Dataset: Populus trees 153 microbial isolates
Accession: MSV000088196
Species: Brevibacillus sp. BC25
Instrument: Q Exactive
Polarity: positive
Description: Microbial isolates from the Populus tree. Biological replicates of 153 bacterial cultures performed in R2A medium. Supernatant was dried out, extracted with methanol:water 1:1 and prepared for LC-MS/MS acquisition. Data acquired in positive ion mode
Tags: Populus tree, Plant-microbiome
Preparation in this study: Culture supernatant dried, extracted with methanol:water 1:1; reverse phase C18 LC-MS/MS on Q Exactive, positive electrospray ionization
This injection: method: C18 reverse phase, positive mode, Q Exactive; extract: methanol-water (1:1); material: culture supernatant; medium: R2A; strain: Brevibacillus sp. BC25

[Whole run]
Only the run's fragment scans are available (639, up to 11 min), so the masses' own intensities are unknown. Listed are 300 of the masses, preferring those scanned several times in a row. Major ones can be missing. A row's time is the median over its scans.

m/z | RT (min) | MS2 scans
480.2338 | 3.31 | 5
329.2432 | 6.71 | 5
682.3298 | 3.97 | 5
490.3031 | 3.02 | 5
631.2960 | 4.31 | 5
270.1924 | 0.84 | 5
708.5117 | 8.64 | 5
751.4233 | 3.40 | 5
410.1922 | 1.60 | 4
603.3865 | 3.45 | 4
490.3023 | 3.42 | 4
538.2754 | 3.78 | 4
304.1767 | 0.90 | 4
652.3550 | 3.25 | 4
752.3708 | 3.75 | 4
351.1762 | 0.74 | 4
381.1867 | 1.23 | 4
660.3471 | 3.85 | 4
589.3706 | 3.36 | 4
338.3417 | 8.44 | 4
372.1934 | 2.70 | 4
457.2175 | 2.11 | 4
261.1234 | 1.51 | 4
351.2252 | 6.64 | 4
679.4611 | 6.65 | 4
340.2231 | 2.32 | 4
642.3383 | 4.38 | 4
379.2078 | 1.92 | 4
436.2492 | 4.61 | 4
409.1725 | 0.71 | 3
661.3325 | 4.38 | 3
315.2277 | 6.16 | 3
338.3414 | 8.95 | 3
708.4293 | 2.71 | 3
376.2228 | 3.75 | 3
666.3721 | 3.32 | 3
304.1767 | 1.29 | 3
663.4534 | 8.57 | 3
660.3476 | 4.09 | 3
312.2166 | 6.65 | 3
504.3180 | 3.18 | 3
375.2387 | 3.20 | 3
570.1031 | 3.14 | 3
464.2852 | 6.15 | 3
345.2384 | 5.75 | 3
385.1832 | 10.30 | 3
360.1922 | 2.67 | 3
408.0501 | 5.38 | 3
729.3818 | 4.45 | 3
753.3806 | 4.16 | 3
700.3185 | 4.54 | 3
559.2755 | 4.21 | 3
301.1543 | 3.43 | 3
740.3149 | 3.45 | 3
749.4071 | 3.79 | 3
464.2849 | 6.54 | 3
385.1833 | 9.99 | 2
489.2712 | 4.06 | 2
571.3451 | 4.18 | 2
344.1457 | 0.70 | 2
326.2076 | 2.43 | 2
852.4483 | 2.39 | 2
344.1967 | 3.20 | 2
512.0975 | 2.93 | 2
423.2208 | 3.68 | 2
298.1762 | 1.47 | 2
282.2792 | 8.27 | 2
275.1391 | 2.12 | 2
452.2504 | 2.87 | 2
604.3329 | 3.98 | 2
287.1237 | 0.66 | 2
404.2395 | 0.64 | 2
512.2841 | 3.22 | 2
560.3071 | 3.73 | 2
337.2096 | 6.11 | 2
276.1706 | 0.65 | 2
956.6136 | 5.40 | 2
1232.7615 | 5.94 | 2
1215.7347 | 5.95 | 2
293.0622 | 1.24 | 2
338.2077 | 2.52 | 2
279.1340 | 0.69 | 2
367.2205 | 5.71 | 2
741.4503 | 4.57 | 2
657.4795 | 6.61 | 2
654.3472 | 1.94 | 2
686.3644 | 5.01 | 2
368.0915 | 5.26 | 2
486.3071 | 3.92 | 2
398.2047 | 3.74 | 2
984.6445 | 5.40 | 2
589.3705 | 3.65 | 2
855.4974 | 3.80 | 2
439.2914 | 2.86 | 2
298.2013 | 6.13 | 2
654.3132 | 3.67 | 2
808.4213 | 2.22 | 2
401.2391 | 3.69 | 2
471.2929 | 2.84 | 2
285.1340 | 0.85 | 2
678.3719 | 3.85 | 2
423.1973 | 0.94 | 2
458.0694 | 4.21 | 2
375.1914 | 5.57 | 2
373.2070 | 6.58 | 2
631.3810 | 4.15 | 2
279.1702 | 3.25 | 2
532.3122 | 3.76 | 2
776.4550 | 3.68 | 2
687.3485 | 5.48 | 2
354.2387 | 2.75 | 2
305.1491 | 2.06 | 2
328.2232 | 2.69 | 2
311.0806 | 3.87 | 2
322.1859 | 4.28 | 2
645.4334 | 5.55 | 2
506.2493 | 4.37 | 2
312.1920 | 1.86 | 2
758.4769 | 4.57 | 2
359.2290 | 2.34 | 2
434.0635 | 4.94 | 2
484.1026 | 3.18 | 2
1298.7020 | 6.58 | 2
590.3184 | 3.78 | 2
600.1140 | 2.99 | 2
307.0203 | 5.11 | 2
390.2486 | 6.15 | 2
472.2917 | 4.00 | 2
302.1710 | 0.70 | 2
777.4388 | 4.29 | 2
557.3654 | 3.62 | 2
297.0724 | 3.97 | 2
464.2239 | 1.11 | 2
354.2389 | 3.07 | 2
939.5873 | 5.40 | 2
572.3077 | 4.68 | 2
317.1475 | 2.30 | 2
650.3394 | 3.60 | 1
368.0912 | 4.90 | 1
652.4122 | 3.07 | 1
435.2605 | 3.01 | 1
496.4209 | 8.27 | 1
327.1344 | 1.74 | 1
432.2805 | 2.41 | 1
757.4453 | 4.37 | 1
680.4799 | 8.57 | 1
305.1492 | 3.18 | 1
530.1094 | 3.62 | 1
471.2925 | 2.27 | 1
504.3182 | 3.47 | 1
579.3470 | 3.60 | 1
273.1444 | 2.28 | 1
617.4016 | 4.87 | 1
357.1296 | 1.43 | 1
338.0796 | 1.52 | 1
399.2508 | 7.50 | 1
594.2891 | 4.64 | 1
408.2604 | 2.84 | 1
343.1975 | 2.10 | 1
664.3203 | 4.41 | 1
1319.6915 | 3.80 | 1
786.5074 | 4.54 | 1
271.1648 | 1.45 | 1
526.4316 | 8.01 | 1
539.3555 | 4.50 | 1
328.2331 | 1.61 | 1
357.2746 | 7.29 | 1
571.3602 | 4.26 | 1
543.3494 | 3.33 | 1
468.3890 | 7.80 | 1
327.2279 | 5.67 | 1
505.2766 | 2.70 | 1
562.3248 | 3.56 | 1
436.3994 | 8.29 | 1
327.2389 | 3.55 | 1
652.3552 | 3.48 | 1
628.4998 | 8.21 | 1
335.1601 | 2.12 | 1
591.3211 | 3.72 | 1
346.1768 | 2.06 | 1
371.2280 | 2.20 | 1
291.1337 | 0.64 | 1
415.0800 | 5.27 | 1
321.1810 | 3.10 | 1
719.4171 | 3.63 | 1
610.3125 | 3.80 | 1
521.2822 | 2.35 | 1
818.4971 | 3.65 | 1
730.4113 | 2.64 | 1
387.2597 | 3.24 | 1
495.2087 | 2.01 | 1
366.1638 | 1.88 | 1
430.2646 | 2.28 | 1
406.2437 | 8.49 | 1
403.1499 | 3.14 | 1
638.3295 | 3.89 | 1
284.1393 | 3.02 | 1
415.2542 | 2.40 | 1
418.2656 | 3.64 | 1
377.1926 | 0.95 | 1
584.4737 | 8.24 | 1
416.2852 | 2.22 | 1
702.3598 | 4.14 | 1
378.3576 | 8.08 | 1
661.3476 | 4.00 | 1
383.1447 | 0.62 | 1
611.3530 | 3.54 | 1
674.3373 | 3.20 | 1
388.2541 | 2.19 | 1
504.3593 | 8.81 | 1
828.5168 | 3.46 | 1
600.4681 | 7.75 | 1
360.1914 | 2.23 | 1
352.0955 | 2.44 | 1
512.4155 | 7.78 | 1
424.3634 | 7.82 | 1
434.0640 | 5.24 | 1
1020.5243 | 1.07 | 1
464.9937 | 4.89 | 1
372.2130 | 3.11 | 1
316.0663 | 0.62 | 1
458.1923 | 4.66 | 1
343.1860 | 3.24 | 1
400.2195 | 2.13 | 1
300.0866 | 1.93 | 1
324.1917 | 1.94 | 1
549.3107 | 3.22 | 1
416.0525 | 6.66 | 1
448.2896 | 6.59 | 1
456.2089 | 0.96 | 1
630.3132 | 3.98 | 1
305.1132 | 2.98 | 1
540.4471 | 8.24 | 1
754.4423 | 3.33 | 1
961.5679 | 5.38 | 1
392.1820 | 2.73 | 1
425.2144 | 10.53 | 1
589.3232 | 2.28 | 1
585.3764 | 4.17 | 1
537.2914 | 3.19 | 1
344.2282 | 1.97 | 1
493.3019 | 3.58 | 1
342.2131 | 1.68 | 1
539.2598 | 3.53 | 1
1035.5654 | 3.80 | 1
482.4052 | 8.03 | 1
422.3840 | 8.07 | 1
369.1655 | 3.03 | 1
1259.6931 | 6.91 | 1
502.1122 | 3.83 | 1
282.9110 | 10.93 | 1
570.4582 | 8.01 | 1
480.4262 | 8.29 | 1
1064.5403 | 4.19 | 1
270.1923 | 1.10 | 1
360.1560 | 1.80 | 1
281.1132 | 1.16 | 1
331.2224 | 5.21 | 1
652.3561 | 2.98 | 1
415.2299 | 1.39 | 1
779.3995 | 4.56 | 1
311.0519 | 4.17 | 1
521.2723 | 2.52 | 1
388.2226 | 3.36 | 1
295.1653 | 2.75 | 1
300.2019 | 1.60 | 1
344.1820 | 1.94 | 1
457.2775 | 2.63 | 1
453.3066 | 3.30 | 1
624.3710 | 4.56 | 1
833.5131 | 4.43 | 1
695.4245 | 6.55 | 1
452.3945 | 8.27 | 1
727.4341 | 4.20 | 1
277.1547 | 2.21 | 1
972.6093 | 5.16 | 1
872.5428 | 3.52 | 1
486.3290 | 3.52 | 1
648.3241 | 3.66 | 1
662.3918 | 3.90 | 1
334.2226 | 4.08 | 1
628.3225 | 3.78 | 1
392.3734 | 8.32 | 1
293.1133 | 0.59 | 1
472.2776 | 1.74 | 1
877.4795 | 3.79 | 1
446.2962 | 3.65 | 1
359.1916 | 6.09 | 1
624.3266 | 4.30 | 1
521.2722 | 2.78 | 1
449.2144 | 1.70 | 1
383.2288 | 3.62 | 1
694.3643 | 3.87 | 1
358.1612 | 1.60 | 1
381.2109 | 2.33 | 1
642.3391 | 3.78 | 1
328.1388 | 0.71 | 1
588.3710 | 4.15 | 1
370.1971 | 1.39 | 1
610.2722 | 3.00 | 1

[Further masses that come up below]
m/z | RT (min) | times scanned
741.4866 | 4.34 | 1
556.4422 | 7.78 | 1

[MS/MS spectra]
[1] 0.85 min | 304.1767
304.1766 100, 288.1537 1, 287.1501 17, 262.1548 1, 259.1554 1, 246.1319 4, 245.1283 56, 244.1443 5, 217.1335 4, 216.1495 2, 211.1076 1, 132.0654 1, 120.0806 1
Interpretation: [M+H]+ of C15H21N5O2; a weak lead is N=C(N)NCCCC1NC(=O)C(Cc2ccccc2)NC1=O or something close to it. Confidence 0.66. Class: Carboxylic acids and derivatives.
Annotated peaks: 304.1766: C15H22N5O2+ (precursor); 287.1501: C15H19N4O2+ loss of NH3; 245.1283: C14H17N2O2+ loss of CH5N3; 244.1443: C14H18N3O+ loss of CH4N2O; 217.1335: C13H17N2O+ loss of C2H5N3O

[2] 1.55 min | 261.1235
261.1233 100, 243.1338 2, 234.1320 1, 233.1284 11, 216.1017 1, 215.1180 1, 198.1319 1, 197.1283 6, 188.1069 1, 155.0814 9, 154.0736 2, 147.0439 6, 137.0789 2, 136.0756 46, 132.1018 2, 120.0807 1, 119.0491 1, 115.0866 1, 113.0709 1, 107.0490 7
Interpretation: Tentative: cyclo(tyrosyl-prolyl) (C14H16N2O3, [M+H]+), O=C1C(Cc2ccc(O)cc2)N=C(O)C2CCCN12, or a close isomer. Class: Organic acids and derivatives > Carboxylic acids and derivatives.
Annotated peaks: 261.1233: C14H17N2O3+ (precursor); 233.1284: C13H17N2O2+ loss of CO; 188.1069: C12H14NO+ loss of C2H3NO2; 155.0814: C7H11N2O2+ loss of C7H6O; 147.0439: C9H7O2+ loss of C5H10N2O; 136.0756: C8H10NO+ loss of C6H7NO2; 119.0491: C8H7O+ loss of C6H10N2O2; 113.0709: C5H9N2O+ loss of C9H8O2; 107.0490: C7H7O+ loss of C7H10N2O2

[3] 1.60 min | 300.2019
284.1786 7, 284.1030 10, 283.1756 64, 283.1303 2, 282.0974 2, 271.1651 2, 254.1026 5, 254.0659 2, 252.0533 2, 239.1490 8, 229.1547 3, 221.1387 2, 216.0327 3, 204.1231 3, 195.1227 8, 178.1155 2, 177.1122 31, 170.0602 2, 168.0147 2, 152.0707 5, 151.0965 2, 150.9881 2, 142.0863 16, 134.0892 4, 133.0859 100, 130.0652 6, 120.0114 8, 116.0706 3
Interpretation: [M+NH4]+ of C12H26O7; a weak lead is Hexaethylene glycol, OCCOCCOCCOCCOCCOCCO or something close to it. Confidence 0.69.
Annotated peaks: 283.1756: C12H27O7+ loss of NH3; 239.1490: C10H23O6+ loss of C2H7NO; 195.1227: C8H19O5+ loss of C4H11NO2; 152.0707: C8H10NO2+; 133.0859: C6H13O3+
Possible structures for C12H26O7 [M+NH4]+ (probability): Hexaethylene glycol, OCCOCCOCCOCCOCCOCCO: 0.46; not listed: 0.54

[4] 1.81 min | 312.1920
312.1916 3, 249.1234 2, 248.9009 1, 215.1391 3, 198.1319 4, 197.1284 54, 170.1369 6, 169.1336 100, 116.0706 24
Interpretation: [M+H]+ of C15H25N3O4; a weak lead is Pro-Val-Pro, CC(C)C(NC(=O)C1CCCN1)C(=O)N1CCCC1C(=O)O or something close to it. Confidence 0.52. Class: Carboxylic acids and derivatives.
Annotated peaks: 312.1916: C15H26N3O4+ (precursor); 197.1284: C10H17N2O2+ loss of C5H9NO2; 169.1336: C9H17N2O+ loss of C6H9NO3; 116.0706: C5H10NO2+ loss of C10H16N2O2
Possible structures for C15H25N3O4 [M+H]+ (probability): Pro-Val-Pro, CC(C)C(NC(=O)C1CCCN1)C(=O)N1CCCC1C(=O)O: 0.30; Val-pro-pro, CC(C)C(N)C(=O)N1CCCC1C(=O)N1CCCC1C(=O)O: 0.11; not listed: 0.59

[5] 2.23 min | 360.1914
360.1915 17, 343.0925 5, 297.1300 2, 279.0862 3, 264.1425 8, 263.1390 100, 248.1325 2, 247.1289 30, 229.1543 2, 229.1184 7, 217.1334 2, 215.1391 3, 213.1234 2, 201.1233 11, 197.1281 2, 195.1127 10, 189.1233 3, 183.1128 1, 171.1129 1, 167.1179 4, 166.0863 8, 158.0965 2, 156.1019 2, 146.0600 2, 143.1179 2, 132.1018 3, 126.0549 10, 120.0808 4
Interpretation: [M+H]+ of C19H25N3O4; a weak lead is Pro-Pro-Phe, O=C(O)C(Cc1ccccc1)NC(=O)C1CCCN1C(=O)C1CCCN1 or something close to it. Confidence 0.52.
Annotated peaks: 360.1915: C19H26N3O4+ (precursor); 263.1390: C14H19N2O3+ loss of C5H7NO; 229.1184: C10H17N2O4+ loss of C9H9N; 201.1233: C9H17N2O3+ loss of C10H9NO; 195.1127: C10H15N2O2+ loss of C9H11NO2; 166.0863: C9H12NO2+ loss of C10H14N2O2; 126.0549: C6H8NO2+

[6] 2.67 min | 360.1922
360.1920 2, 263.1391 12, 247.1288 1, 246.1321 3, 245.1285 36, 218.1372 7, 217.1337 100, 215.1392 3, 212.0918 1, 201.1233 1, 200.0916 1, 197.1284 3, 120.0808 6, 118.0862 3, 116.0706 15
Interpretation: Likely Pro-Phe-Pro, O=C(NC(Cc1ccccc1)C(=O)N1CCCC1C(=O)O)C1CCCN1 or a close isomer (C19H25N3O4, [M+H]+). Confidence 0.73. Class: Polypeptides.
Annotated peaks: 360.1920: C19H26N3O4+ (precursor); 263.1391: C14H19N2O3+ loss of C5H7NO; 245.1285: C14H17N2O2+ loss of C5H9NO2; 217.1337: C13H17N2O+ loss of C6H9NO3; 120.0808: C8H10N+; 116.0706: C5H10NO2+

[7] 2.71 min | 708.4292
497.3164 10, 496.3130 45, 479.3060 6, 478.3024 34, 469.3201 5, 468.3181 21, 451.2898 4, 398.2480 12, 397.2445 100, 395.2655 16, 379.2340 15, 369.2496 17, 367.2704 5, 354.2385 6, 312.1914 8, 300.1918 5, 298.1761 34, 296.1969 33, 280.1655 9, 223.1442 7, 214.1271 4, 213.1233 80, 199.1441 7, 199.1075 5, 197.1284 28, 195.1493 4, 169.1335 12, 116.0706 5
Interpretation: Likely CC(C)C(NC(=O)C(NC(=O)C1CCCN1C(=O)C(N)C(C)O)C(C)C)C(=O)NC(C(=O)N1CCCC1C(=O)N1CCCC1C(=O)O)C(C)C or a close isomer (C34H57N7O9, [M+H]+). Confidence 0.80.
Annotated peaks: 496.3130: C24H42N5O6+; 451.2898: C22H43O9+; 354.2385: C18H32N3O4+; 312.1914: C15H26N3O4+; 300.1918: C14H26N3O4+; 298.1761: C14H24N3O4+; 296.1969: C15H26N3O3+; 280.1655: C14H22N3O3+; 223.1442: C12H19N2O2+; 213.1233: C10H17N2O3+; 199.1441: C10H19N2O2+; 199.1075: C9H15N2O3+; 197.1284: C10H17N2O2+; 169.1335: C9H17N2O+; 116.0706: C5H10NO2+

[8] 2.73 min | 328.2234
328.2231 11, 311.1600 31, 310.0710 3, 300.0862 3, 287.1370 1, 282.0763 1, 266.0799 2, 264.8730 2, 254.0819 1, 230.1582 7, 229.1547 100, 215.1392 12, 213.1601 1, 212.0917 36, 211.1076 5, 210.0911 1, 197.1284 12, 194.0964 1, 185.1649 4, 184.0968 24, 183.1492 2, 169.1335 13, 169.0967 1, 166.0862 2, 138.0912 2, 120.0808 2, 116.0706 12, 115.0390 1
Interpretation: [M+H]+ of C16H29N3O4; a weak lead is CCC(C)C(NC(=O)C1CCCN1C(=O)C(N)C(C)C)C(=O)O or something close to it. Confidence 0.51.
Annotated peaks: 328.2231: C16H30N3O4+ (precursor); 229.1547: C11H21N2O3+ loss of C5H9NO; 215.1392: C10H19N2O3+ loss of C6H11NO; 212.0917: C10H14NO4+ loss of C6H16N2; 211.1076: C10H15N2O3+ loss of C6H15NO; 197.1284: C10H17N2O2+ loss of C6H13NO2; 185.1649: C10H21N2O+ loss of C6H9NO3; 184.0968: C9H14NO3+ loss of C7H16N2O; 169.1335: C9H17N2O+ loss of C7H13NO3; 116.0706: C5H10NO2+

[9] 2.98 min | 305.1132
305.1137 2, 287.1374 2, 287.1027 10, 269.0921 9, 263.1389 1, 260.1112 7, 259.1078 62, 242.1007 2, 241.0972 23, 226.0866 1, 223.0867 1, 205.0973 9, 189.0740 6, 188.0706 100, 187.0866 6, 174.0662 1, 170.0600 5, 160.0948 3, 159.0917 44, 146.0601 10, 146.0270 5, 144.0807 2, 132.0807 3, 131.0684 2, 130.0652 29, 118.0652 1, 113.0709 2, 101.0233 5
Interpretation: C15H16N2O5, seen as [M+H]+. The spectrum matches 2-(3-carboxypropanoylamino)-3-indol-3-ylpropanoic acid, O=C(O)CCC(=O)NC(Cc1c[nH]c2ccccc12)C(=O)O (MSI level 2). Compound class: Organic acids and derivatives / Carboxylic acids and derivatives.
Annotated peaks: 305.1137: C15H17N2O5+ (precursor); 287.1027: C15H15N2O4+ loss of H2O; 269.0921: C15H13N2O3+ loss of 2 H2O; 259.1078: C14H15N2O3+ loss of CH2O2; 241.0972: C14H13N2O2+ loss of CH2O2 + H2O; 223.0867: C14H11N2O+; 205.0973: C11H13N2O2+ loss of C4H4O3; 188.0706: C11H10NO2+ loss of C4H7NO3; 187.0866: C11H11N2O+ loss of C4H6O4; 170.0600: C11H8NO+ loss of C4H9NO4; 159.0917: C10H11N2+ tryptophan immonium; 146.0601: C9H8NO+ loss of C6H9NO4; 144.0807: C10H10N+ loss of C5H7NO5; 132.0807: C9H10N+ loss of C6H7NO5; 130.0652: C9H8N+ indolylmethyl (quinolinium); 101.0233: C4H5O3+

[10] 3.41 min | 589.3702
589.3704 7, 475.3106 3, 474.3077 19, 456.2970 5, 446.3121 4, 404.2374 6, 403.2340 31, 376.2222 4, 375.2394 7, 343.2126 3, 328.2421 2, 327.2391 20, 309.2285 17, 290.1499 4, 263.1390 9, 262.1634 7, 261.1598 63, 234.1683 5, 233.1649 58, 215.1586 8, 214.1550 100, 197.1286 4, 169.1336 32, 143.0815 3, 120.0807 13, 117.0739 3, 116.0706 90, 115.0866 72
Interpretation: [M+H]+ of C30H48N6O6; a weak lead is CC(C)CC(NC(=O)C(CCCN)NC(=O)C(N)C(C)C)C(=O)NC(Cc1ccccc1)C(=O)N1CCCC1C(=O)O or something close to it. Confidence 0.52. Class: Polypeptides.
Annotated peaks: 589.3704: C30H49N6O6+ (precursor); 474.3077: C25H40N5O4+ loss of C5H9NO2; 456.2970: C25H38N5O3+ loss of C5H11NO3; 446.3121: C24H40N5O3+ loss of C6H9NO3; 403.2340: C21H31N4O4+ loss of C9H18N2O2; 375.2394: C20H31N4O3+; 327.2391: C16H31N4O3+; 263.1390: C14H19N2O3+; 261.1598: C15H21N2O2+; 233.1649: C14H21N2O+; 214.1550: C10H20N3O2+; 169.1336: C9H17N2O+; 120.0807: C8H10N+; 116.0706: C5H10NO2+; 115.0866: C5H11N2O+
Possible structures for C30H48N6O6 [M+H]+ (probability): CC(C)CC(NC(=O)C(CCCN)NC(=O)C(N)C(C)C)C(=O)NC(Cc1ccccc1)C(=O)N1CCCC1C(=O)O: 0.16; not listed: 0.84

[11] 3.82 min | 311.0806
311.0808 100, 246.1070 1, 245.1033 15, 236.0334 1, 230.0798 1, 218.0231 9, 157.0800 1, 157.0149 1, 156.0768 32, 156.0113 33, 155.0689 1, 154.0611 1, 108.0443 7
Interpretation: Putatively Sulfadimethoxine (C12H14N4O4S, [M+H]+): COc1cc(NS(=O)(=O)c2ccc(N)cc2)nc(OC)n1. Class: Benzenoids / Benzene and substituted derivatives.
Annotated peaks: 311.0808: C12H15N4O4S+ (precursor); 245.1033: C12H13N4O2+ loss of H2O2S; 218.0231: C6H8N3O4S+ loss of C6H7N; 156.0768: C6H10N3O2+ loss of C6H5NO2S; 156.0113: C6H6NO2S+ loss of C6H9N3O2; 108.0443: C6H6NO+

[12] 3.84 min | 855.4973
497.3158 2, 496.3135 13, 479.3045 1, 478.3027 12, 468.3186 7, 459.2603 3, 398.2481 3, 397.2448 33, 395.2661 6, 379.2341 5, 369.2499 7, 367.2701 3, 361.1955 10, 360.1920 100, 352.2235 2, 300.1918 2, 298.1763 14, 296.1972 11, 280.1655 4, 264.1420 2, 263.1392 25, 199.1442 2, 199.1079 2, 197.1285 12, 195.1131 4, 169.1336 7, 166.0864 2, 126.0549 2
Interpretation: [M+H]+ of C43H66N8O10; a weak lead is CC(C)C(NC(=O)C(NC(=O)C1CCCN1C(=O)C(N)C(C)O)C(C)C)C(=O)NC(C(=O)N1CCCC1C(=O)N1CCCC1C(=O)NC(Cc1ccccc1)C(=O)O)C(C)C or something close to it. Confidence 0.63.
Annotated peaks: 298.1763: C14H24N3O4+; 296.1972: C15H26N3O3+; 263.1392: C14H19N2O3+; 197.1285: C10H17N2O2+; 195.1131: C10H15N2O2+; 169.1336: C9H17N2O+

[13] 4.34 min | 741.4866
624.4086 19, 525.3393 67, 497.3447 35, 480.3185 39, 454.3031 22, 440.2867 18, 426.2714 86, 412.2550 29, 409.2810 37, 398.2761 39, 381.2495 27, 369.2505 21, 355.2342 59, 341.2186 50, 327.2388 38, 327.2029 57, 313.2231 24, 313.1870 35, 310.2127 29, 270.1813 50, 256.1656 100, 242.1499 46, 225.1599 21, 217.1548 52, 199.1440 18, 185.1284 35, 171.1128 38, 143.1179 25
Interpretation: [M+H]+ of C35H64N8O9; a weak lead is CCC(C)C(NC(=O)C(C)NC(=O)C(C)NC(=O)CNC(=O)C(CC(C)C)NC(=O)C(NC(=O)C(N)C(C)C)C(C)C)C(=O)NC(C(=O)O)C(C)C or something close to it. Confidence 0.50. Class: Polypeptides.
Annotated peaks: 624.4086: C30H54N7O7+ loss of C5H11NO2; 525.3393: C25H45N6O6+; 327.2388: C16H31N4O3+; 313.2231: C15H29N4O3+; 310.2127: C16H28N3O3+; 270.1813: C13H24N3O3+; 256.1656: C12H22N3O3+; 242.1499: C11H20N3O3+; 225.1599: C12H21N2O2+; 217.1548: C10H21N2O3+; 199.1440: C10H19N2O2+; 185.1284: C9H17N2O2+; 171.1128: C8H15N2O2+; 143.1179: C7H15N2O+

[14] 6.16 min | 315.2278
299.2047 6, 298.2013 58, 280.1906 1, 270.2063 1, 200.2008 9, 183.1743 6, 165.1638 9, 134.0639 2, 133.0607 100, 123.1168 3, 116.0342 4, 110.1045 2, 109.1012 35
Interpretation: Tentative: Asn-C12:0 (C16H30N2O4, [M+H]+), CCCCCCCCCCCC(=O)NC(CC(N)=O)C(=O)O, or a close isomer. Chain, branch and double-bond positions are not determined.
Annotated peaks: 298.2013: C16H28NO4+ loss of NH3; 280.1906: C16H26NO3+ loss of H2O + NH3; 270.2063: C15H28NO3+ loss of CH3NO; 200.2008: C12H26NO+ loss of C4H5NO3; 183.1743: C12H23O+ loss of C4H8N2O3; 165.1638: C12H21+ loss of C4H10N2O4; 133.0607: C4H9N2O3+ loss of C12H22O; 123.1168: C9H15+ loss of C7H16N2O4; 116.0342: C4H6NO3+ loss of C12H25NO; 109.1012: C8H13+

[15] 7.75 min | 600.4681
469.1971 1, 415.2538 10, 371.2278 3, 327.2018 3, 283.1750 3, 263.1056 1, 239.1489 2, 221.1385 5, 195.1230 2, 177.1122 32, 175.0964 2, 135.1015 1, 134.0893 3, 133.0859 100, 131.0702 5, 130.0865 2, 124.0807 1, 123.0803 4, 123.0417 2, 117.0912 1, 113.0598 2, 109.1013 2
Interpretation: Likely Polidocanol, CCCCCCCCCCCCOCCOCCOCCOCCOCCOCCOCCOCCOCCO or a close isomer (C30H62O10, [M+NH4]+). Confidence 0.76.
Annotated peaks: 415.2538: C18H39O10+ loss of C12H27N; 221.1385: C10H21O5+; 177.1122: C8H17O4+; 133.0859: C6H13O3+; 131.0702: C6H11O3+

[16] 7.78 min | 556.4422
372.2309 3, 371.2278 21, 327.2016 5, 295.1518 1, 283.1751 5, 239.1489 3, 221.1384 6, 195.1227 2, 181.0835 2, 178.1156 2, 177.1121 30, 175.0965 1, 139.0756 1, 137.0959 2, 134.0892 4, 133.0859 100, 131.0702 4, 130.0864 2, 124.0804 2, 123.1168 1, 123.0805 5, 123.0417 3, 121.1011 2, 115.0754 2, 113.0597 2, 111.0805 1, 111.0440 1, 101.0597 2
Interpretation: [M+NH4]+ of C28H58O9; a weak lead is Octaethylene glycol monododecyl ether, CCCCCCCCCCCCOCCOCCOCCOCCOCCOCCOCCOCCO or something close to it. Confidence 0.68. Class: Organooxygen compounds.
Annotated peaks: 371.2278: C16H35O9+ loss of C12H27N; 327.2016: C14H31O8+; 283.1751: C12H27O7+; 221.1384: C10H21O5+; 177.1121: C8H17O4+; 133.0859: C6H13O3+; 131.0702: C6H11O3+; 123.0805: C8H11O+

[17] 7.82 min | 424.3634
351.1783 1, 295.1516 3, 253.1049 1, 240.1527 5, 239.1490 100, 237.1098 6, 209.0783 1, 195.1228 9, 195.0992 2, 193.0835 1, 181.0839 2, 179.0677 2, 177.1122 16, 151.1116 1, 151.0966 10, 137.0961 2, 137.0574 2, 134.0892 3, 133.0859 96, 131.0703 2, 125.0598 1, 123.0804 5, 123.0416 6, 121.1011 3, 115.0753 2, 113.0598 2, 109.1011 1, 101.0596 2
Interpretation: Likely Laureth-5, CCCCCCCCCCCCOCCOCCOCCOCCOCCO or a close isomer (C22H46O6, [M+NH4]+). Confidence 0.79.
Annotated peaks: 239.1490: C10H23O6+ loss of C12H27N; 195.1228: C8H19O5+; 151.0966: C6H15O4+; 123.0804: C8H11O+
Possible structures for C22H46O6 [M+NH4]+ (probability): Laureth-5, CCCCCCCCCCCCOCCOCCOCCOCCOCCO: 0.44; CCCCCCCCCCC(C)OCCOCCOCCOCCOCCO: 0.17; CCCCCCCCCC(CC)OCCOCCOCCOCCOCCO: 0.04; CCCCCCCC(CCCC)OCCOCCOCCOCCOCCO: 0.03; not listed: 0.32

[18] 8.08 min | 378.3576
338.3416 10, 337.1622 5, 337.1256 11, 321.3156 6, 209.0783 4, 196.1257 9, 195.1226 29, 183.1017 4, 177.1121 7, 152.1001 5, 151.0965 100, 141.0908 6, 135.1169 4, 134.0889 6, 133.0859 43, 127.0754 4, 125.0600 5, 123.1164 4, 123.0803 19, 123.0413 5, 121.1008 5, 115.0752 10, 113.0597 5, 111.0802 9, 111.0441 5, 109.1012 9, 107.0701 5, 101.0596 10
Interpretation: [M+NH4]+ of C21H44O4; a weak lead is 2-[2-(2-pentadecoxyethoxy)ethoxy]ethanol, CCCCCCCCCCCCCCCOCCOCCOCCO or something close to it. Confidence 0.54.
Annotated peaks: 151.0965: C6H15O4+; 141.0908: C8H13O2+; 135.1169: C10H15+; 127.0754: C7H11O2+; 123.1164: C9H15+; 123.0803: C8H11O+; 121.1008: C9H13+; 115.0752: C6H11O2+; 113.0597: C6H9O2+; 111.0802: C7H11O+; 109.1012: C8H13+; 107.0701: C4H11O3+; 101.0596: C5H9O2+

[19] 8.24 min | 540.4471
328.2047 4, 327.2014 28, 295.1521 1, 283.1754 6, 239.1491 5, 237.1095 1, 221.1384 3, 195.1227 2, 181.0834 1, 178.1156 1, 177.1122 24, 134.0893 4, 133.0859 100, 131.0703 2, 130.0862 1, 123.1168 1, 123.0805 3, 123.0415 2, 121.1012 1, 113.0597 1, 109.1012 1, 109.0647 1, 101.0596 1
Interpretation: [M+NH4]+ of C28H58O8; a weak lead is CCCCCCCCCCCCCCOCCOCCOCCOCCOCCOCCOCCO or something close to it. Confidence 0.51.
Annotated peaks: 327.2014: C14H31O8+; 283.1754: C12H27O7+; 239.1491: C10H23O6+

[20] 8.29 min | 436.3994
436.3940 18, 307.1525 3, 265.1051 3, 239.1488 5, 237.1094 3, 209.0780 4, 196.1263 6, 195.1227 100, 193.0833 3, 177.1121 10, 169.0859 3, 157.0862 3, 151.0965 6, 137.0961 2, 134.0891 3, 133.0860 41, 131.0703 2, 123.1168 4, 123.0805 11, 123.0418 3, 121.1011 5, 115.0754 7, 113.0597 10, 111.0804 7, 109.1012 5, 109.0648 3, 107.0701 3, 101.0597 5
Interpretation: [M+NH4]+ of C24H50O5; a weak lead is 2-[2-[2-(2-hexadecoxyethoxy)ethoxy]ethoxy]ethanol, CCCCCCCCCCCCCCCCOCCOCCOCCOCCO or something close to it. Confidence 0.68. Class: Organooxygen compounds.
Annotated peaks: 195.1227: C8H19O5+; 151.0965: C6H15O4+; 123.1168: C9H15+; 123.0805: C8H11O+; 121.1011: C9H13+; 115.0754: C6H11O2+; 113.0597: C6H9O2+; 111.0804: C7H11O+; 109.1012: C8H13+; 101.0597: C5H9O2+

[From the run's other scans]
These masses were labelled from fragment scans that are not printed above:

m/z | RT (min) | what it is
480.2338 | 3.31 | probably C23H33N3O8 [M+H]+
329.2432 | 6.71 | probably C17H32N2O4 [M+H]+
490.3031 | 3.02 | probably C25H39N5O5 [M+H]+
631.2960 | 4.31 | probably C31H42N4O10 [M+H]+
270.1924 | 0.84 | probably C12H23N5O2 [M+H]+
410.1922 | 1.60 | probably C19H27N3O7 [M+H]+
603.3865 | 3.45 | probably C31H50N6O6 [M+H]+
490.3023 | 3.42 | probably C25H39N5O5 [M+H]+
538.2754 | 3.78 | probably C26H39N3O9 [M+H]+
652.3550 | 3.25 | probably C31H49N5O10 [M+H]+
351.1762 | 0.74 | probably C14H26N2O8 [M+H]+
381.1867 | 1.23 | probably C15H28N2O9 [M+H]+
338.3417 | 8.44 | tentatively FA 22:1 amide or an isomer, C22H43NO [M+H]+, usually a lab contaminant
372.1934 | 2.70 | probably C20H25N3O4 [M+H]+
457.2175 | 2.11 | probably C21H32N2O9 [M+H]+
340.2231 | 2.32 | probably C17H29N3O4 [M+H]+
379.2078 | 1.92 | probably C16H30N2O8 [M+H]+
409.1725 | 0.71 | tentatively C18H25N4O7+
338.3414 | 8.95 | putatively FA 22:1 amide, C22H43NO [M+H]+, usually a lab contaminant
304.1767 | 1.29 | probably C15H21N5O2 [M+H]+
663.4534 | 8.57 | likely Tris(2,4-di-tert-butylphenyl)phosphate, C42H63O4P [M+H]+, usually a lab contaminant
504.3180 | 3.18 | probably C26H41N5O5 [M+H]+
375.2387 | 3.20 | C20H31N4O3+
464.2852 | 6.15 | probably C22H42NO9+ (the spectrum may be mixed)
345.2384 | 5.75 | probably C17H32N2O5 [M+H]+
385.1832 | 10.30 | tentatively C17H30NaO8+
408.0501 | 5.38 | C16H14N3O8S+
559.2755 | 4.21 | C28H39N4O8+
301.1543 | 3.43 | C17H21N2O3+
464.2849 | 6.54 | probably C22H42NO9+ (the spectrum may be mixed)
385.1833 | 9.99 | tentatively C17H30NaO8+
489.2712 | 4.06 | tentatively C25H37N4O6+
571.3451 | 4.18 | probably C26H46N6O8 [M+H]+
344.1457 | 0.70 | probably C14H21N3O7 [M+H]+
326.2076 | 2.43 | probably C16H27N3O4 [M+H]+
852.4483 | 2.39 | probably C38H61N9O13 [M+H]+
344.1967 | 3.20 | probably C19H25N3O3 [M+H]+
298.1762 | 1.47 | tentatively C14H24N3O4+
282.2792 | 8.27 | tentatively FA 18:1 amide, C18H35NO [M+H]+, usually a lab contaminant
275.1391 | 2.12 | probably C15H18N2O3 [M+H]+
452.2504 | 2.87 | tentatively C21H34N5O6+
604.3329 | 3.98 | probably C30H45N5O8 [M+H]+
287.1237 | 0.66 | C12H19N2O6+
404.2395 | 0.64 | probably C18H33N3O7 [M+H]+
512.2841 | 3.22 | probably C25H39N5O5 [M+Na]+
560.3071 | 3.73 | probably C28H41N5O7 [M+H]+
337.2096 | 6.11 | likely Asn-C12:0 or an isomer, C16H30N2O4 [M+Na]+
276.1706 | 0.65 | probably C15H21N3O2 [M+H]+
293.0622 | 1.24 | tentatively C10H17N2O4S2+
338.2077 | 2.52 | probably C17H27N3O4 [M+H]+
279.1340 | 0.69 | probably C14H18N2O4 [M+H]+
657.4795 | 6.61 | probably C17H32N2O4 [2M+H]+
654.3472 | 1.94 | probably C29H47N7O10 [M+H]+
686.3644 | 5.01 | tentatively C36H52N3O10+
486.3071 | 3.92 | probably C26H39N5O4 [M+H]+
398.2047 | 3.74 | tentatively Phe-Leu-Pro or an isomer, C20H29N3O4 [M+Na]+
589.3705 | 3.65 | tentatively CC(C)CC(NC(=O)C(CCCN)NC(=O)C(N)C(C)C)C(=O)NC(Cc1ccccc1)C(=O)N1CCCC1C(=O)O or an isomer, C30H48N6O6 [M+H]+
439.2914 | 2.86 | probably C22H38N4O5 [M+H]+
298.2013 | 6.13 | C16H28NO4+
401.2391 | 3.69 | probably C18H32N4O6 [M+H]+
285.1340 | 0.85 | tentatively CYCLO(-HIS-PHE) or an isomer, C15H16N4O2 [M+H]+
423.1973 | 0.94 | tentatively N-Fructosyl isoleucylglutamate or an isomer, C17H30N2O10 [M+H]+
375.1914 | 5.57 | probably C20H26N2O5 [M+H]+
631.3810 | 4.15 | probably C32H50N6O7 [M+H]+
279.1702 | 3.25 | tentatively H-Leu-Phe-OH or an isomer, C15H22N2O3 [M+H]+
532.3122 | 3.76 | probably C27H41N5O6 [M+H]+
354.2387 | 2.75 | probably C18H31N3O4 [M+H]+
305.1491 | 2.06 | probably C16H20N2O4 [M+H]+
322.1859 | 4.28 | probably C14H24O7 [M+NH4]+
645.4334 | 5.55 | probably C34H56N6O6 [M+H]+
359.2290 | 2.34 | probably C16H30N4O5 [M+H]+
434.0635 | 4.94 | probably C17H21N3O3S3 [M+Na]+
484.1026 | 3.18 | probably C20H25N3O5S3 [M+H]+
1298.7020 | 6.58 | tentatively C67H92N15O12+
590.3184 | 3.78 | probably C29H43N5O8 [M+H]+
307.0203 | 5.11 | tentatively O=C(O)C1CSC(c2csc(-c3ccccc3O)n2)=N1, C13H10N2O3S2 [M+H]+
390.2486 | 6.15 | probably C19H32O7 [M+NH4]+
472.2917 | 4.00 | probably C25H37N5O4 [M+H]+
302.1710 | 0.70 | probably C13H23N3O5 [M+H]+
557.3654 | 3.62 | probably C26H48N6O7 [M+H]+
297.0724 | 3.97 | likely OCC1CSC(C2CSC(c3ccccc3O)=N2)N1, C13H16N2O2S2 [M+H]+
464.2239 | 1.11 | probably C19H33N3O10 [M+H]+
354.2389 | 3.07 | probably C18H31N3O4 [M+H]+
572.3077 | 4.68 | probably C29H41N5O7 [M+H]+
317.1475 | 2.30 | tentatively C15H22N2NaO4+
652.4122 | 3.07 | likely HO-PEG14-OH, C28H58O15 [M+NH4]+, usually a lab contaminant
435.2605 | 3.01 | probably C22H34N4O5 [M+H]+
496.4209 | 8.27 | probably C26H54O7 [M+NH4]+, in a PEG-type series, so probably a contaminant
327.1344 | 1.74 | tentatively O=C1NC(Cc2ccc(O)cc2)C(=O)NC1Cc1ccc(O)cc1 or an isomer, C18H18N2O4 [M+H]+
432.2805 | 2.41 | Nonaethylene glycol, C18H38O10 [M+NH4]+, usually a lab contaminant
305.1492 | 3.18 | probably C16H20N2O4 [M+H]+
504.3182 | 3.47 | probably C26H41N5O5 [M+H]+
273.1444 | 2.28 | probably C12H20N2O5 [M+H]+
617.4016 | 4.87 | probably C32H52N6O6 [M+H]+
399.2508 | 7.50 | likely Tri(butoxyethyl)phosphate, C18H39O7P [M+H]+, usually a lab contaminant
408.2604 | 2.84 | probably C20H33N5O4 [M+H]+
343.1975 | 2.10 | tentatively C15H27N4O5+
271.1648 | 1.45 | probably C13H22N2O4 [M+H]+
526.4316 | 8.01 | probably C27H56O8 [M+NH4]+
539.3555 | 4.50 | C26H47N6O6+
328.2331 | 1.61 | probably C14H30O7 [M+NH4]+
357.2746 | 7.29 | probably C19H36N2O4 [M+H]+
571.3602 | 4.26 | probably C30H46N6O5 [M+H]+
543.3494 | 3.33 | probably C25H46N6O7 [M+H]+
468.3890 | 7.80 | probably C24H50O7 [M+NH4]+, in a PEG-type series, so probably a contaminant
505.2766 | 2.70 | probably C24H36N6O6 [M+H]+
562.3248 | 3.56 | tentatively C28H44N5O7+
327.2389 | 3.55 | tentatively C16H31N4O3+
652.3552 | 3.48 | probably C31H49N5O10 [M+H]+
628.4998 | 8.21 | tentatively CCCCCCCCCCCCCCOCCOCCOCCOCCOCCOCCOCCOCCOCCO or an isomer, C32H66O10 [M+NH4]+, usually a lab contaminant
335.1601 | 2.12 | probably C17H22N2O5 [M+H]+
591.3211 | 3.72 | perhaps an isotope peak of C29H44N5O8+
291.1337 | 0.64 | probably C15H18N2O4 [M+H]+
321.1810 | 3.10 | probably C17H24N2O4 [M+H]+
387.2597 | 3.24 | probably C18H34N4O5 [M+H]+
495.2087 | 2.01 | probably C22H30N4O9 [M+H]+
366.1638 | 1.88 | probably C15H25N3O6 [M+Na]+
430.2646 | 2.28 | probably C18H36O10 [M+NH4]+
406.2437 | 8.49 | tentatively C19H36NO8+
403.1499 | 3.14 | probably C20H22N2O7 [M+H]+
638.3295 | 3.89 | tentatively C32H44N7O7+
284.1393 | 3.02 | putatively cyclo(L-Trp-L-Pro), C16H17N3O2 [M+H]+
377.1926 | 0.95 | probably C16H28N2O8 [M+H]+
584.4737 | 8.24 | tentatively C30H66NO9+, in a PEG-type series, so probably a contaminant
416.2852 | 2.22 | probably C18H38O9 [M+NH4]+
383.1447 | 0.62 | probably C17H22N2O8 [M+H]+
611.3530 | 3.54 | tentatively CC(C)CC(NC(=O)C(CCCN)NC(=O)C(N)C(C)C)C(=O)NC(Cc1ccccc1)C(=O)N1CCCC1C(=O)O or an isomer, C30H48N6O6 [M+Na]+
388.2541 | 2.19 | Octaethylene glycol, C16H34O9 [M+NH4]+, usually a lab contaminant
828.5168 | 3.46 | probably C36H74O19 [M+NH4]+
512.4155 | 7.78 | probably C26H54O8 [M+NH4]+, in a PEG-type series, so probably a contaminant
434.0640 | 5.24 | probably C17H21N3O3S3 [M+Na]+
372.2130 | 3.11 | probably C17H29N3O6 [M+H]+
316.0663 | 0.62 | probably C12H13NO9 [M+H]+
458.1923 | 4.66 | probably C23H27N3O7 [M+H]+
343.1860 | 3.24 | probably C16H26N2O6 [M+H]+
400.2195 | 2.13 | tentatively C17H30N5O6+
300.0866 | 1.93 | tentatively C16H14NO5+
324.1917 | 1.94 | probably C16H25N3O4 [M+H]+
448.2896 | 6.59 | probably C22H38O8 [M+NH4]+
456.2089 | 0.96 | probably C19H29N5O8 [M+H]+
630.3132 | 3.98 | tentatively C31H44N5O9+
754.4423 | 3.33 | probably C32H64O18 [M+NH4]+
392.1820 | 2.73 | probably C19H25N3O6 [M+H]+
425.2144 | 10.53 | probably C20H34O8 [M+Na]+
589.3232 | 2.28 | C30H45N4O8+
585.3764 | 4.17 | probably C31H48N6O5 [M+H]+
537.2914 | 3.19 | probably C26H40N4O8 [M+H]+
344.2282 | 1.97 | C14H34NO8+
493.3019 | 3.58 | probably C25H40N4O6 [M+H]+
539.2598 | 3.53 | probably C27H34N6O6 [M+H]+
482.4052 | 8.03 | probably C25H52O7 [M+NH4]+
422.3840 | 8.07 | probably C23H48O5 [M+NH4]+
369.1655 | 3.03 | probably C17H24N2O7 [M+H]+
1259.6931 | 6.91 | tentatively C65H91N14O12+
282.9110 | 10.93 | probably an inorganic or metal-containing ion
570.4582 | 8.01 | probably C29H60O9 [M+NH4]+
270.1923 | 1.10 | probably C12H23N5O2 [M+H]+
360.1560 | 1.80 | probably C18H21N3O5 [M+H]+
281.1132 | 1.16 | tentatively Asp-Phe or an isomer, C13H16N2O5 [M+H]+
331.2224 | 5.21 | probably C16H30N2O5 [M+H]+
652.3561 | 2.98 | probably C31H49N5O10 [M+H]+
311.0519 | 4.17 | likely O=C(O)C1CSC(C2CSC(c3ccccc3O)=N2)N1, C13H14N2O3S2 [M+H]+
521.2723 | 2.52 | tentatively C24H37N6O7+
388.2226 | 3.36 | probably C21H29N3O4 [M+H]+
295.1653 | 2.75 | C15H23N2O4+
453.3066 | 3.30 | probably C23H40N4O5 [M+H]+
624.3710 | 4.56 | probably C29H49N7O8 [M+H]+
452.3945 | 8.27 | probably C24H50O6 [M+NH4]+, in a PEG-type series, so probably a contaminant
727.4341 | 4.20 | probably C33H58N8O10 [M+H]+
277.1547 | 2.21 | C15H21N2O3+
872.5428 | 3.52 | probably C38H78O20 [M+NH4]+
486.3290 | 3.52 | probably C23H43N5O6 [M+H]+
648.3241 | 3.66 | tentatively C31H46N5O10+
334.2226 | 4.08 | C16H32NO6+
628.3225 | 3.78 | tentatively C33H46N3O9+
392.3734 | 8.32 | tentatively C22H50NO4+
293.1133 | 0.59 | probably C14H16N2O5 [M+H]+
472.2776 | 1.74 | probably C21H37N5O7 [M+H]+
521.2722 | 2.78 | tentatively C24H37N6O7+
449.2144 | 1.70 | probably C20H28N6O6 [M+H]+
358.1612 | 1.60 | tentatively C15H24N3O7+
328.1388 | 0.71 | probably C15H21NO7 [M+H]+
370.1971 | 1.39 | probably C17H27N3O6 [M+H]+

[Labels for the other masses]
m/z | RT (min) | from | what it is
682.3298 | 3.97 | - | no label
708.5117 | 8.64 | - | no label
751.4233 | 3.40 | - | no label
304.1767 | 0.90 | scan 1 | tentatively N=C(N)NCCCC1NC(=O)C(Cc2ccccc2)NC1=O or an isomer, C15H21N5O2 [M+H]+
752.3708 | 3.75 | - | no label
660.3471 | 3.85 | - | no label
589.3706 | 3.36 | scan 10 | tentatively CC(C)CC(NC(=O)C(CCCN)NC(=O)C(N)C(C)C)C(=O)NC(Cc1ccccc1)C(=O)N1CCCC1C(=O)O or an isomer, C30H48N6O6 [M+H]+
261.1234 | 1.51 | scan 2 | tentatively cyclo(tyrosyl-prolyl) or an isomer, C14H16N2O3 [M+H]+
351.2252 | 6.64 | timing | probably [M+Na]+ of the molecule that gives 329.2432 (C17H32N2O4)
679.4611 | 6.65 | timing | probably [2M+Na]+ of the molecule that gives 329.2432 (C17H32N2O4)
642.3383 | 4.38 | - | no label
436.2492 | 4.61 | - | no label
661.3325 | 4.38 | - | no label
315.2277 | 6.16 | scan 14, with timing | probably [M+H]+ of the molecule that gives 337.2096 (likely Asn-C12:0 or an isomer)
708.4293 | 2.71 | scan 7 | likely CC(C)C(NC(=O)C(NC(=O)C1CCCN1C(=O)C(N)C(C)O)C(C)C)C(=O)NC(C(=O)N1CCCC1C(=O)N1CCCC1C(=O)O)C(C)C or an isomer, C34H57N7O9 [M+H]+
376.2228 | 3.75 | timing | probably [M+H]+ of the molecule that gives 398.2047 (tentatively Phe-Leu-Pro or an isomer)
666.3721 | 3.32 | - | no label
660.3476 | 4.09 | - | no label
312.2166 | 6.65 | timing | probably [M+H-NH3]+ of the molecule that gives 329.2432 (C17H32N2O4)
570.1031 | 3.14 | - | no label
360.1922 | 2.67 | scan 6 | likely Pro-Phe-Pro or an isomer, C19H25N3O4 [M+H]+
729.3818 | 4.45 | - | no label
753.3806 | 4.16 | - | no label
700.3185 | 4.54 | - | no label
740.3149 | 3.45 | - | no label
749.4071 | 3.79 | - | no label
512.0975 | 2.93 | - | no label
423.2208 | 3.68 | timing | probably [M+Na]+ of the molecule that gives 401.2391 (C18H32N4O6)
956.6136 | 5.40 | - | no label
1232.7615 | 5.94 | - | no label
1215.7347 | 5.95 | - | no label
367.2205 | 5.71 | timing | probably [M+Na]+ of the molecule that gives 345.2384 (C17H32N2O5)
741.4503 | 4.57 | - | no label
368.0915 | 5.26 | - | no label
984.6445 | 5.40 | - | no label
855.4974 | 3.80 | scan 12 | tentatively CC(C)C(NC(=O)C(NC(=O)C1CCCN1C(=O)C(N)C(C)O)C(C)C)C(=O)NC(C(=O)N1CCCC1C(=O)N1CCCC1C(=O)NC(Cc1ccccc1)C(=O)O)C(C)C or an isomer, C43H66N8O10 [M+H]+
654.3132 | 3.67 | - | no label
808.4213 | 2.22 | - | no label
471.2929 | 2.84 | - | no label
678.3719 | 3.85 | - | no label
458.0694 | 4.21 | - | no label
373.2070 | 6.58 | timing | probably [M+2Na-H]+ of the molecule that gives 657.4795 (C17H32N2O4)
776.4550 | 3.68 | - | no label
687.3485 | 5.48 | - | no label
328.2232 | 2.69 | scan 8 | tentatively CCC(C)C(NC(=O)C1CCCN1C(=O)C(N)C(C)C)C(=O)O or an isomer, C16H29N3O4 [M+H]+
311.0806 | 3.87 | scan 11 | putatively Sulfadimethoxine, C12H14N4O4S [M+H]+, often an added standard
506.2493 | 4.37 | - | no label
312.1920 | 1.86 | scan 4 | tentatively Pro-Val-Pro or an isomer, C15H25N3O4 [M+H]+
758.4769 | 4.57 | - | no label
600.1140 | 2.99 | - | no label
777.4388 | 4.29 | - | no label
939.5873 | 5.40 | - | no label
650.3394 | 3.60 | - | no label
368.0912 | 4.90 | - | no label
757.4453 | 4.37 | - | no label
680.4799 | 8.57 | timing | probably [M+NH4]+ of the molecule that gives 663.4534 (likely Tris(2,4-di-tert-butylphenyl)phosphate), usually a lab contaminant
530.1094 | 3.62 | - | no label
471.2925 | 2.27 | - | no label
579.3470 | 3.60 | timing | probably [M+Na]+ of the molecule that gives 557.3654 (C26H48N6O7)
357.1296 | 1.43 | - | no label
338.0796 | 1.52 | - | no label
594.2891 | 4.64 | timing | probably [M+Na]+ of the molecule that gives 572.3077 (C29H41N5O7)
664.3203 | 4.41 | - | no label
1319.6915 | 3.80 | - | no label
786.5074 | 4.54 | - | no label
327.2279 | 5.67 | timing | probably [M+H-H2O]+ of the molecule that gives 345.2384 (C17H32N2O5)
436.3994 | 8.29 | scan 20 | tentatively 2-[2-[2-(2-hexadecoxyethoxy)ethoxy]ethoxy]ethanol or an isomer, C24H50O5 [M+NH4]+, usually a lab contaminant
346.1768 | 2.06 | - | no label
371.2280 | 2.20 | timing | probably [M+H]+ of the molecule that gives 388.2541 (Octaethylene glycol), usually a lab contaminant
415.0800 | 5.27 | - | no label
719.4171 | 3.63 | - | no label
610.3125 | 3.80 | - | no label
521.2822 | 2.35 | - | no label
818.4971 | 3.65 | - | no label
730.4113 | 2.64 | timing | probably [M+Na]+ of the molecule that gives 708.4293 (C34H57N7O9)
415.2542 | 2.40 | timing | probably [M+H]+ of the molecule that gives 432.2805 (Nonaethylene glycol), usually a lab contaminant
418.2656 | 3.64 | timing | probably [M+NH4]+ of the molecule that gives 401.2391 (C18H32N4O6)
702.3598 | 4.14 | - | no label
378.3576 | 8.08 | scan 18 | tentatively 2-[2-(2-pentadecoxyethoxy)ethoxy]ethanol or an isomer, C21H44O4 [M+NH4]+, usually a lab contaminant
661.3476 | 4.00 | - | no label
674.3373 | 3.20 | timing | probably [M+Na]+ of the molecule that gives 652.3550 (C31H49N5O10)
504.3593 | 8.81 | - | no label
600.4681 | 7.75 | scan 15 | likely Polidocanol or an isomer, C30H62O10 [M+NH4]+, usually a lab contaminant
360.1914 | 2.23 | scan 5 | tentatively Pro-Pro-Phe or an isomer, C19H25N3O4 [M+H]+
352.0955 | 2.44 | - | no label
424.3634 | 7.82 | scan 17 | likely Laureth-5 or an isomer, C22H46O6 [M+NH4]+, usually a lab contaminant
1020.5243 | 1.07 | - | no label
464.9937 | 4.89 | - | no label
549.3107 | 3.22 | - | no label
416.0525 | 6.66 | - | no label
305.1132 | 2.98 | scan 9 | putatively 2-(3-carboxypropanoylamino)-3-indol-3-ylpropanoic acid, C15H16N2O5 [M+H]+
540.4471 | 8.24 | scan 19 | tentatively CCCCCCCCCCCCCCOCCOCCOCCOCCOCCOCCOCCO or an isomer, C28H58O8 [M+NH4]+, usually a lab contaminant
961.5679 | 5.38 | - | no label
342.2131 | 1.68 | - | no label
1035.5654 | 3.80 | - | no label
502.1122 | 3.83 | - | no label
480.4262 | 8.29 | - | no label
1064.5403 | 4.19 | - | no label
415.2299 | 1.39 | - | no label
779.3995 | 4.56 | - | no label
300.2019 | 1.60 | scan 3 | tentatively Hexaethylene glycol or an isomer, C12H26O7 [M+NH4]+, usually a lab contaminant
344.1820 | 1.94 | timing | probably [M+H]+ of the molecule that gives 366.1638 (C15H25N3O6)
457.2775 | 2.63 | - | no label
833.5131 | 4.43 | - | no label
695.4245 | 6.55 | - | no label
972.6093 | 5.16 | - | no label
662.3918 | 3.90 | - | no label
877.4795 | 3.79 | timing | probably [M+Na]+ of the molecule that gives 855.4974 (C43H66N8O10)
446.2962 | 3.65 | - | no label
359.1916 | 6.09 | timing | probably [M+2Na-H]+ of the molecule that gives 337.2096 (likely Asn-C12:0 or an isomer)
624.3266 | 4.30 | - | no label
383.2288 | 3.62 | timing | probably [M+H-H2O]+ of the molecule that gives 401.2391 (C18H32N4O6)
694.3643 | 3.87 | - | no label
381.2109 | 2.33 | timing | probably [M+Na]+ of the molecule that gives 359.2290 (C16H30N4O5)
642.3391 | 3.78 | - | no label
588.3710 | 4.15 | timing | probably [M+NH4]+ of the molecule that gives 571.3451 (C26H46N6O8)
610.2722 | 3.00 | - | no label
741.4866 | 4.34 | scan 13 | tentatively CCC(C)C(NC(=O)C(C)NC(=O)C(C)NC(=O)CNC(=O)C(CC(C)C)NC(=O)C(NC(=O)C(N)C(C)C)C(C)C)C(=O)NC(C(=O)O)C(C)C or an isomer, C35H64N8O9 [M+H]+
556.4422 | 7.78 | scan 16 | tentatively Octaethylene glycol monododecyl ether or an isomer, C28H58O9 [M+NH4]+, usually a lab contaminant

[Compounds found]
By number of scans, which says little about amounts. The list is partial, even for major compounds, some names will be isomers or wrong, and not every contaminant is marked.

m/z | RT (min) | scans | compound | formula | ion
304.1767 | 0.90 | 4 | tentatively N=C(N)NCCCC1NC(=O)C(Cc2ccccc2)NC1=O or an isomer | C15H21N5O2 | [M+H]+
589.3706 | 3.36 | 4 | tentatively CC(C)CC(NC(=O)C(CCCN)NC(=O)C(N)C(C)C)C(=O)NC(Cc1ccccc1)C(=O)N1CCCC1C(=O)O or an isomer | C30H48N6O6 | [M+H]+
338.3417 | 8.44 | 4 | tentatively FA 22:1 amide or an isomer, usually a lab contaminant | C22H43NO | [M+H]+
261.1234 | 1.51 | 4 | tentatively cyclo(tyrosyl-prolyl) or an isomer | C14H16N2O3 | [M+H]+
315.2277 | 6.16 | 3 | likely Asn-C12:0 or an isomer | C16H30N2O4 | probably [M+H]+
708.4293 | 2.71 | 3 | likely CC(C)C(NC(=O)C(NC(=O)C1CCCN1C(=O)C(N)C(C)O)C(C)C)C(=O)NC(C(=O)N1CCCC1C(=O)N1CCCC1C(=O)O)C(C)C or an isomer | C34H57N7O9 | [M+H]+
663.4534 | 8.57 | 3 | likely Tris(2,4-di-tert-butylphenyl)phosphate, usually a lab contaminant | C42H63O4P | [M+H]+
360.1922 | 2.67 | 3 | likely Pro-Phe-Pro or an isomer | C19H25N3O4 | [M+H]+
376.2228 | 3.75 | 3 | tentatively Phe-Leu-Pro or an isomer | C20H29N3O4 | probably [M+H]+
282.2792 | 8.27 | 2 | tentatively FA 18:1 amide, usually a lab contaminant | C18H35NO | [M+H]+
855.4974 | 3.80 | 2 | tentatively CC(C)C(NC(=O)C(NC(=O)C1CCCN1C(=O)C(N)C(C)O)C(C)C)C(=O)NC(C(=O)N1CCCC1C(=O)N1CCCC1C(=O)NC(Cc1ccccc1)C(=O)O)C(C)C or an isomer | C43H66N8O10 | [M+H]+
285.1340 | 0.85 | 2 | tentatively CYCLO(-HIS-PHE) or an isomer | C15H16N4O2 | [M+H]+
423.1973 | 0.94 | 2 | tentatively N-Fructosyl isoleucylglutamate or an isomer | C17H30N2O10 | [M+H]+
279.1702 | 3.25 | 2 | tentatively H-Leu-Phe-OH or an isomer | C15H22N2O3 | [M+H]+
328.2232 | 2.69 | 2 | tentatively CCC(C)C(NC(=O)C1CCCN1C(=O)C(N)C(C)C)C(=O)O or an isomer | C16H29N3O4 | [M+H]+
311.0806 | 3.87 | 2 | putatively Sulfadimethoxine, often an added standard | C12H14N4O4S | [M+H]+
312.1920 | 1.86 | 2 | tentatively Pro-Val-Pro or an isomer | C15H25N3O4 | [M+H]+
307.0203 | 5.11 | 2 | tentatively O=C(O)C1CSC(c2csc(-c3ccccc3O)n2)=N1 | C13H10N2O3S2 | [M+H]+
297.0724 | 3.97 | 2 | likely OCC1CSC(C2CSC(c3ccccc3O)=N2)N1 | C13H16N2O2S2 | [M+H]+
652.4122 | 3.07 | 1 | likely HO-PEG14-OH, usually a lab contaminant | C28H58O15 | [M+NH4]+
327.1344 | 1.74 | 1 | tentatively O=C1NC(Cc2ccc(O)cc2)C(=O)NC1Cc1ccc(O)cc1 or an isomer | C18H18N2O4 | [M+H]+
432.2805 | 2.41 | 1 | Nonaethylene glycol, usually a lab contaminant | C18H38O10 | [M+NH4]+
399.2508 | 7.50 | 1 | likely Tri(butoxyethyl)phosphate, usually a lab contaminant | C18H39O7P | [M+H]+
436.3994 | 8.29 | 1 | tentatively 2-[2-[2-(2-hexadecoxyethoxy)ethoxy]ethoxy]ethanol or an isomer, usually a lab contaminant | C24H50O5 | [M+NH4]+
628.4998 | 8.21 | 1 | tentatively CCCCCCCCCCCCCCOCCOCCOCCOCCOCCOCCOCCOCCOCCO or an isomer, usually a lab contaminant | C32H66O10 | [M+NH4]+
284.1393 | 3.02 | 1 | putatively cyclo(L-Trp-L-Pro) | C16H17N3O2 | [M+H]+
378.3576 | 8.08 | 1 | tentatively 2-[2-(2-pentadecoxyethoxy)ethoxy]ethanol or an isomer, usually a lab contaminant | C21H44O4 | [M+NH4]+
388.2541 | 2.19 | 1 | Octaethylene glycol, usually a lab contaminant | C16H34O9 | [M+NH4]+
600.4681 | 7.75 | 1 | likely Polidocanol or an isomer, usually a lab contaminant | C30H62O10 | [M+NH4]+
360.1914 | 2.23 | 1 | tentatively Pro-Pro-Phe or an isomer | C19H25N3O4 | [M+H]+
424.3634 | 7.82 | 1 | likely Laureth-5 or an isomer, usually a lab contaminant | C22H46O6 | [M+NH4]+
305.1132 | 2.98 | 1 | putatively 2-(3-carboxypropanoylamino)-3-indol-3-ylpropanoic acid | C15H16N2O5 | [M+H]+
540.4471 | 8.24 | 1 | tentatively CCCCCCCCCCCCCCOCCOCCOCCOCCOCCOCCOCCO or an isomer, usually a lab contaminant | C28H58O8 | [M+NH4]+
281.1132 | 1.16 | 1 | tentatively Asp-Phe or an isomer | C13H16N2O5 | [M+H]+
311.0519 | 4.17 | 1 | likely O=C(O)C1CSC(C2CSC(c3ccccc3O)=N2)N1 | C13H14N2O3S2 | [M+H]+
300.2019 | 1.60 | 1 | tentatively Hexaethylene glycol or an isomer, usually a lab contaminant | C12H26O7 | [M+NH4]+
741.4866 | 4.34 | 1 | tentatively CCC(C)C(NC(=O)C(C)NC(=O)C(C)NC(=O)CNC(=O)C(CC(C)C)NC(=O)C(NC(=O)C(N)C(C)C)C(C)C)C(=O)NC(C(=O)O)C(C)C or an isomer | C35H64N8O9 | [M+H]+
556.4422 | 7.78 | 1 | tentatively Octaethylene glycol monododecyl ether or an isomer, usually a lab contaminant | C28H58O9 | [M+NH4]+